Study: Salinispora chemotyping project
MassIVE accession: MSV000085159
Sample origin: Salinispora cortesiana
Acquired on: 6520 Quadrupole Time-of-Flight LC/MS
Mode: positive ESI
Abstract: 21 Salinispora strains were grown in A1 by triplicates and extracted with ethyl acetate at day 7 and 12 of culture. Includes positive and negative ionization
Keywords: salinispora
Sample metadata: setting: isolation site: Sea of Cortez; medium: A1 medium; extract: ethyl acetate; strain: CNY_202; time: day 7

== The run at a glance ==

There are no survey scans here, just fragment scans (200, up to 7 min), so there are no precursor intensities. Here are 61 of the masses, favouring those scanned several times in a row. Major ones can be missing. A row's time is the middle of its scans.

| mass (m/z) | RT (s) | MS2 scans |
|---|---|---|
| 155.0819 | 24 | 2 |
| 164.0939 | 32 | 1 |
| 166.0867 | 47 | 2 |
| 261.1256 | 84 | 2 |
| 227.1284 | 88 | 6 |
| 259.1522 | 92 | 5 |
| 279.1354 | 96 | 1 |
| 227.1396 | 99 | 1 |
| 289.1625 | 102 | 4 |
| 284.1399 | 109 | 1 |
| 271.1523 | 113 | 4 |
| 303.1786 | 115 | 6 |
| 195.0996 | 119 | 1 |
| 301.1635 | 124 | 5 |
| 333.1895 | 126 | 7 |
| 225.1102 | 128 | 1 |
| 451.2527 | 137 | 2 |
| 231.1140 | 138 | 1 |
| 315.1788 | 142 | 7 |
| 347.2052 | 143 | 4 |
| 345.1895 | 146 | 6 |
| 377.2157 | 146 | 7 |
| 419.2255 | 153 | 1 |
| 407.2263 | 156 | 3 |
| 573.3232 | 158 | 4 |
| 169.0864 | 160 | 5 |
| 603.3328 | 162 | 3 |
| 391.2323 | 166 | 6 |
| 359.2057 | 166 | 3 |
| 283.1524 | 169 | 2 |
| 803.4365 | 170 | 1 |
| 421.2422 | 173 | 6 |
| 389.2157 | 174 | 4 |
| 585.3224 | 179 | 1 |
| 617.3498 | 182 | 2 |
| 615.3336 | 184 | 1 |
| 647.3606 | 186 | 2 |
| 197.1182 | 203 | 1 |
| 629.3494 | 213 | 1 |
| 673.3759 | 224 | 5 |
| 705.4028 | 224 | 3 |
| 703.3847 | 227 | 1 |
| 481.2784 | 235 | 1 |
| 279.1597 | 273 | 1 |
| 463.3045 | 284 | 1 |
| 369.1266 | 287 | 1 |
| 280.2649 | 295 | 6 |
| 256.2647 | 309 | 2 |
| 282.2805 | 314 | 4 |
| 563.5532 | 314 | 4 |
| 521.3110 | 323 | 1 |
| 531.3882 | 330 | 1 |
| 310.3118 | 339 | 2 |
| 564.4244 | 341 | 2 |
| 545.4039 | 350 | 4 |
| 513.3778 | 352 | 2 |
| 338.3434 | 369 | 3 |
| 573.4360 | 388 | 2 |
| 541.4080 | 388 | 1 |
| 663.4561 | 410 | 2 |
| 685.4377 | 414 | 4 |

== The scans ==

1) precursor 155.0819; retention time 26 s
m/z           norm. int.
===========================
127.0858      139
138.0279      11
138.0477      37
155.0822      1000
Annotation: C7H11N2O2+; most likely C7H10N2O2 as [M+H]+. No structure assigned.
Fragment ions: 127.0858 C6H11N2O+ loss of CO; 155.0822 C7H11N2O2+ precursor

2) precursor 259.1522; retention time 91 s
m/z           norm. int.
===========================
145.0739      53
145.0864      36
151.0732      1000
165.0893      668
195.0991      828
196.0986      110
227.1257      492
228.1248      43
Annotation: C9H19N6O3+; most likely C9H18N6O3 as [M+H]+. No structure assigned. Class: Triazines.
Fragment ions: 151.0732 C7H9N3O+•; 195.0991 C7H11N6O+; 227.1257 C8H15N6O2+ loss of CH4O
Structure candidates for C9H18N6O3 [M+H]+, most likely first: COCNc1nc(NCOC)nc(NCOC)n1 (0.45); COCNc1nc(N)nc(N(COC)COC)n1 (0.24); something else (0.31)

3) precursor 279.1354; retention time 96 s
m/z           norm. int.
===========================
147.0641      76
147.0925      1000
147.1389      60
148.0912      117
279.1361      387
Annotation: Likely alpha-ribazole, Cc1cc2ncn(C3OC(CO)C(O)C3O)c2cc1C (C14H18N2O4, [M+H]+). Class: Nucleoside and nucleotide analogues.
Fragment ions: 147.0641 C6H11O4+; 147.0925 C9H11N2+ (*n1cnc2cc(C)c(C)cc21); 279.1361 C14H19N2O4+ precursor
Structure candidates for C14H18N2O4 [M+H]+, most likely first: alpha-ribazole, Cc1cc2ncn(C3OC(CO)C(O)C3O)c2cc1C (0.80); something else (0.20)

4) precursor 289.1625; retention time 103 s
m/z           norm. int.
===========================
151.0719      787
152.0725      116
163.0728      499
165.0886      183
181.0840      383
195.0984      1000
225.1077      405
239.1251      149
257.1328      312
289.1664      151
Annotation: C10H21N6O4+; most likely C10H20N6O4 as [M+H]+. No structure assigned. Class: Organooxygen compounds.
Fragment ions: 163.0728 C8H9N3O+•; 165.0886 C8H11N3O+•; 181.0840 C8H11N3O2+•; 195.0984 C7H11N6O+; 225.1077 C8H13N6O2+; 239.1251 C9H15N6O2+
Structure candidates for C10H20N6O4 [M+H]+, most likely first: COCNc1nc(NCOC)nc(N(CO)COC)n1 (0.33); COCN(CO)c1nc(N)nc(N(COC)COC)n1 (0.23); something else (0.44)

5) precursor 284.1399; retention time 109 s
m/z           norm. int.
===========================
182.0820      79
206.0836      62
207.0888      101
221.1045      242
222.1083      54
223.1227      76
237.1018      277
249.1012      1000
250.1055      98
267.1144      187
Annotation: C16H18N3O2+; most likely C16H17N3O2 as [M+H]+. No structure assigned. This scan alone may not settle the call.
Fragment ions: 223.1227 C15H15N2+ loss of CH3NO2; 237.1018 C15H13N2O+ loss of CH5NO; 249.1012 C16H13N2O+ loss of H2O + NH3

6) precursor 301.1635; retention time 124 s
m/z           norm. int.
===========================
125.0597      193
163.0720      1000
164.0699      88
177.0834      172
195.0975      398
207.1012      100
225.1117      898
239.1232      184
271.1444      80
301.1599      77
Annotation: C11H21N6O4+; most likely C11H20N6O4 as [M+H]+. No structure assigned.
Fragment ions: 125.0597 C7H9O2+; 195.0975 C7H11N6O+; 225.1117 C10H15N3O3+•; 239.1232 C9H15N6O2+ loss of C2H6O2; 301.1599 C11H21N6O4+ precursor
Structure candidates, most likely first: COCNc1nc(N(CO)COC)nc(N(CO)COC)n1 as [M+H-H2O]+ (0.18); COCNc1nc(NC(C)=O)nc(N(COC)COC)n1 as [M+H]+ (0.07); COCN(CO)c1nc(NCO)nc(N(COC)COC)n1 as [M+H-H2O]+ (0.06); COCNc1nc(N(C)COC)nc(N(C=O)COC)n1 as [M+H]+ (0.04); something else (0.65)

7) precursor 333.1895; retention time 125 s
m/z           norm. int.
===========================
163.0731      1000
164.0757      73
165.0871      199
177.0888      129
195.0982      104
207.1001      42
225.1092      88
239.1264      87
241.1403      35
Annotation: C12H25N6O5+; most likely C12H24N6O5 as [M+H]+. No structure assigned.
Fragment ions: 163.0731 C6H7N6+; 177.0888 C7H9N6+; 195.0982 C6H15N2O5+
Structure candidates for C12H24N6O5 [M+H]+, most likely first: COCN(COC)c1nc(NCO)nc(N(COC)COC)n1 (0.47); COCNc1nc(N(CO)COC)nc(N(COC)COC)n1 (0.30); something else (0.23)

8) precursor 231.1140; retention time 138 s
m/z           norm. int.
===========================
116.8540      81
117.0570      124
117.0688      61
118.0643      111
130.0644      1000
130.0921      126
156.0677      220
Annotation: C13H15N2O2+; most likely C13H14N2O2 as [M+H]+. No structure assigned.
Fragment ions: 117.0570 C8H7N+•; 117.0688 C9H9+; 118.0643 C8H8N+; 130.0644 C9H8N+; 156.0677 C10H8N2+•

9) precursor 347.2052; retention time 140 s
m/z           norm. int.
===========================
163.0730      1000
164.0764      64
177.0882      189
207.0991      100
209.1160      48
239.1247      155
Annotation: [M+H]+ of C13H26N6O5; best candidate, uncertain: COCNc1nc(N(COC)COC)nc(N(COC)COC)n1. Class: Triazines.
Fragment ions: 163.0730 C6H7N6+; 177.0882 C7H9N6+; 207.0991 C10H13N3O2+•; 239.1247 C11H17N3O3+•
Structure candidates for C13H26N6O5 [M+H]+, most likely first: COCNc1nc(N(COC)COC)nc(N(COC)COC)n1 (0.69); something else (0.31)

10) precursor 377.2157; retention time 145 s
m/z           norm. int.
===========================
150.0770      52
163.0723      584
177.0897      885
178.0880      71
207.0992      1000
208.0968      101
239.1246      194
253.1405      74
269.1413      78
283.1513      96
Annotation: Level 2: C14H28N6O6 | [M+H]+ | COCN(CO)c1nc(N(COC)COC)nc(N(COC)COC)n1.
Fragment ions: 163.0723 C6H7N6+; 207.0992 C8H11N6O+; 239.1246 C8H19N2O6+; 253.1405 C9H21N2O6+; 283.1513 C11H19N6O3+

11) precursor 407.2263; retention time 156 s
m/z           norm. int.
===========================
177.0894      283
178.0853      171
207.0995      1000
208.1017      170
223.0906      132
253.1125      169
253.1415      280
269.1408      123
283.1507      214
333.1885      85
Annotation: C15H31N6O7+; most likely C15H30N6O7 as [M+H]+. No structure assigned. This scan alone may not settle the call.
Fragment ions: 178.0853 C10H12NO2+; 207.0995 C8H11N6O+; 253.1125 C7H17N4O6+; 283.1507 C10H23N2O7+; 333.1885 C12H25N6O5+ loss of C3H6O2
Structure candidates for C15H30N6O7 [M+H]+, most likely first: COCOCN(COC)c1nc(N(CO)COC)nc(N(COC)COC)n1 (0.31); something else (0.69)

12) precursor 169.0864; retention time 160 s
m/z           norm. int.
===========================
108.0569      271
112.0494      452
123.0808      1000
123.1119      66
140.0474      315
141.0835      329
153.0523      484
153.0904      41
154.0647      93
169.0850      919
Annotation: C9H13O3+; most likely C9H12O3 as [M+H]+. No structure assigned.
Fragment ions: 108.0569 C7H8O+•; 123.0808 C8H11O+ loss of CH2O2; 140.0474 C7H8O3+•; 169.0850 C9H13O3+ precursor

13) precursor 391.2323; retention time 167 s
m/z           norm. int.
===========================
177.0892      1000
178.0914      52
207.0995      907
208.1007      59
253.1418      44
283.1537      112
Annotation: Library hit: Hexa(methoxymethyl)melamine; C15H30N6O6; [M+H]+; COCN(COC)c1nc(N(COC)COC)nc(N(COC)COC)n1. Class: Organic nitrogen compounds > Organonitrogen compounds.
Fragment ions: 207.0995 C8H11N6O+; 283.1537 C13H21N3O4+•

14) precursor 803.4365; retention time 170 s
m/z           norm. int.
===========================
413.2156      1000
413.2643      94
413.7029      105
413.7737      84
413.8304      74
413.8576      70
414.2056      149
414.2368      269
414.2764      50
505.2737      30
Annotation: Comes out with scan 13, and together they fit one molecule, C15H30N6O6, as [M+H]+ there and [2M+Na]+ here. [2M+Na]+ of C15H30N6O6; best candidate, uncertain: Hexa(methoxymethyl)melamine, COCN(COC)c1nc(N(COC)COC)nc(N(COC)COC)n1. Another ion of the same compound would help confirm this.

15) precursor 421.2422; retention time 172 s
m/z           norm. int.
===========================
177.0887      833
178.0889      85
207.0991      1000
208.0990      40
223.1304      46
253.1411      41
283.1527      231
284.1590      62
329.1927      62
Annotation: Likely COCOCN(COC)c1nc(N(COC)COC)nc(N(COC)COC)n1 (C16H32N6O7, [M+H]+). Class: Organonitrogen compounds.
Fragment ions: 177.0887 C7H9N6+; 207.0991 C8H11N6O+; 223.1304 C9H15N6O+; 329.1927 C13H25N6O4+ loss of C3H8O3
Structure candidates for C16H32N6O7 [M+H]+, most likely first: COCOCN(COC)c1nc(N(COC)COC)nc(N(COC)COC)n1 (0.76); something else (0.24)

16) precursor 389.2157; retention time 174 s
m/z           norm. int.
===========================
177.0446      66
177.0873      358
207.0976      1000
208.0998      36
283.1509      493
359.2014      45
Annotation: C15H29N6O6+; most likely C15H28N6O6 as [M+H]+. No structure assigned.
Fragment ions: 283.1509 C11H19N6O3+; 359.2014 C14H27N6O5+ loss of CH2O
Structure candidates for C15H28N6O6 [M+H]+, most likely first: COCN(COC)c1nc(N(COC)COC)nc(N2COC(C)OC2)n1 (0.09); COCN(CC=O)c1nc(N(COC)COC)nc(N(COC)COC)n1 (0.06); something else (0.85)

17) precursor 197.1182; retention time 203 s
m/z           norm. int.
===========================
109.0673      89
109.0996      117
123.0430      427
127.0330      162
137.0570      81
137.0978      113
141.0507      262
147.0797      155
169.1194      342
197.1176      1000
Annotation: C11H17O3+; most likely C11H16O3 as [M+H]+. No structure assigned.

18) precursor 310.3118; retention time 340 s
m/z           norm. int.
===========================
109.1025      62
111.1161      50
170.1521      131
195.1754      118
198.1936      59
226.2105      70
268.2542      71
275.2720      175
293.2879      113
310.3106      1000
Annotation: C20H40NO+; most likely C20H39NO as [M+H]+. No structure assigned.

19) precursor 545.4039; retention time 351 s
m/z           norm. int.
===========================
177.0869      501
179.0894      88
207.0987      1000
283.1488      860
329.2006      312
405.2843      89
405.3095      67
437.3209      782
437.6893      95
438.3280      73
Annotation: C26H53N6O6+; most likely C26H52N6O6 as [M+H]+. No structure assigned.
Fragment ions: 405.2843 C17H37N6O5+; 405.3095 C24H41N2O3+; 438.3280 C19H44N5O6+
Structure candidates for C26H52N6O6 [M+H]+, most likely first: CCCCCCCCCCCCOCN(COC)c1nc(N(COC)COC)nc(N(COC)COC)n1 (in silico) (0.22); something else (0.78)

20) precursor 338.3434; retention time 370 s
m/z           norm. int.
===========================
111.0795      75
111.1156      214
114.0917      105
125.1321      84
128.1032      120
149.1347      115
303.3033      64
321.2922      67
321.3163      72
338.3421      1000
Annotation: C22H44NO+; most likely C22H43NO as [M+H]+. No structure assigned.
Fragment ions: 111.0795 C7H11O+; 111.1156 C8H15+; 114.0917 C6H12NO+; 125.1321 C9H17+; 303.3033 C22H39+ loss of H2O + NH3; 321.3163 C22H41O+ loss of NH3; 338.3421 C22H44NO+ precursor

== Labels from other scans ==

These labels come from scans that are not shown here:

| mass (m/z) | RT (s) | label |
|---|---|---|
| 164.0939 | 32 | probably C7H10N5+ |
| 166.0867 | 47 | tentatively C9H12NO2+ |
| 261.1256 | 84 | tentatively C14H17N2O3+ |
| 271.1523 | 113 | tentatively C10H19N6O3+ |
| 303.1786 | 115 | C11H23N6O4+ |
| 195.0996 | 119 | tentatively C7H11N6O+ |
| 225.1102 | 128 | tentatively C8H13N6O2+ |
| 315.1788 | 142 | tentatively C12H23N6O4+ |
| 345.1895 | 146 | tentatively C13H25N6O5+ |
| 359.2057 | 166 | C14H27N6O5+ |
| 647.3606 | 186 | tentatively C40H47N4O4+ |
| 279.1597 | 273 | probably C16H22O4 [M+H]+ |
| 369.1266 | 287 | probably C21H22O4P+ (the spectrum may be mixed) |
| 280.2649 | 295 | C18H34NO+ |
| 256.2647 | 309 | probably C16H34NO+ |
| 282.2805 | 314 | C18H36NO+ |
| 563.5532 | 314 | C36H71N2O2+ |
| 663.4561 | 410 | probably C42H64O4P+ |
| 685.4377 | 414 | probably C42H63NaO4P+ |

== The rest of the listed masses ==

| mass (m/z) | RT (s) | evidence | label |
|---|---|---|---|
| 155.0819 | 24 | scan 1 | probably C7H10N2O2 [M+H]+ |
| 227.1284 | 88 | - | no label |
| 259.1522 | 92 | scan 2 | probably C9H18N6O3 [M+H]+ |
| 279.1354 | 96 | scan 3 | likely alpha-ribazole, C14H18N2O4 [M+H]+ |
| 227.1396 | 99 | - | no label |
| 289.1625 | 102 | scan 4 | probably C10H20N6O4 [M+H]+ |
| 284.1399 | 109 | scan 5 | probably C16H17N3O2 [M+H]+ |
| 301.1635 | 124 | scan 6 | probably C11H20N6O4 [M+H]+ |
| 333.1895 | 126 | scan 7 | probably C12H24N6O5 [M+H]+ |
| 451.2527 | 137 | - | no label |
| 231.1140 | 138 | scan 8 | probably C13H14N2O2 [M+H]+ |
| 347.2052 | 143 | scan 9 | tentatively COCNc1nc(N(COC)COC)nc(N(COC)COC)n1, C13H26N6O5 [M+H]+, usually a lab contaminant |
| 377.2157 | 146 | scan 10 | putatively COCN(CO)c1nc(N(COC)COC)nc(N(COC)COC)n1, C14H28N6O6 [M+H]+, usually a lab contaminant |
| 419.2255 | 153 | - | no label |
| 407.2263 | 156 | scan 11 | probably C15H30N6O7 [M+H]+ |
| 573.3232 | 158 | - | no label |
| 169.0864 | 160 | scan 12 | probably C9H12O3 [M+H]+ |
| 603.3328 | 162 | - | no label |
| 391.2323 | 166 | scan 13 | putatively Hexa(methoxymethyl)melamine, C15H30N6O6 [M+H]+, usually a lab contaminant |
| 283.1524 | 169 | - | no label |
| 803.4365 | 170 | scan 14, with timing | probably [2M+Na]+ of the molecule that gives 391.2323 (putatively Hexa(methoxymethyl)melamine), usually a lab contaminant |
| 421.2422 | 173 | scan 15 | likely COCOCN(COC)c1nc(N(COC)COC)nc(N(COC)COC)n1, C16H32N6O7 [M+H]+, usually a lab contaminant |
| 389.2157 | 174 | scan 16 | probably C15H28N6O6 [M+H]+ |
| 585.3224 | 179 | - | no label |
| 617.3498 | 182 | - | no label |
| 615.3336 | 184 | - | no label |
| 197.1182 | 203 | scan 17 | probably C11H16O3 [M+H]+ |
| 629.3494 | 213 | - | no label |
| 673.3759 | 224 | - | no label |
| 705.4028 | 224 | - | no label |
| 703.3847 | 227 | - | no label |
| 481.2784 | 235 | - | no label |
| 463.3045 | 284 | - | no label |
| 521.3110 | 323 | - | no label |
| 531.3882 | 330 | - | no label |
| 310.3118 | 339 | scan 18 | probably C20H39NO [M+H]+ |
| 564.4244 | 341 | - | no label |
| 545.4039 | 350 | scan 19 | probably C26H52N6O6 [M+H]+ |
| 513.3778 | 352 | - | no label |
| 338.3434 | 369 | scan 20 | probably C22H43NO [M+H]+ |
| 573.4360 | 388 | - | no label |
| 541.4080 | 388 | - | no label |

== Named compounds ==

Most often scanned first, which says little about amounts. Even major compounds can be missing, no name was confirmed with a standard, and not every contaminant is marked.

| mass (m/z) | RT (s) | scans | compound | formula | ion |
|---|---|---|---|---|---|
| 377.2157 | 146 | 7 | putatively COCN(CO)c1nc(N(COC)COC)nc(N(COC)COC)n1, usually a lab contaminant | C14H28N6O6 | [M+H]+ |
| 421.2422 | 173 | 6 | likely COCOCN(COC)c1nc(N(COC)COC)nc(N(COC)COC)n1, usually a lab contaminant | C16H32N6O7 | [M+H]+ |
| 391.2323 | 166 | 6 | putatively Hexa(methoxymethyl)melamine, usually a lab contaminant | C15H30N6O6 | [M+H]+ |
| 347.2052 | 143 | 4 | tentatively COCNc1nc(N(COC)COC)nc(N(COC)COC)n1, usually a lab contaminant | C13H26N6O5 | [M+H]+ |
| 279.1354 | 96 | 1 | likely alpha-ribazole | C14H18N2O4 | [M+H]+ |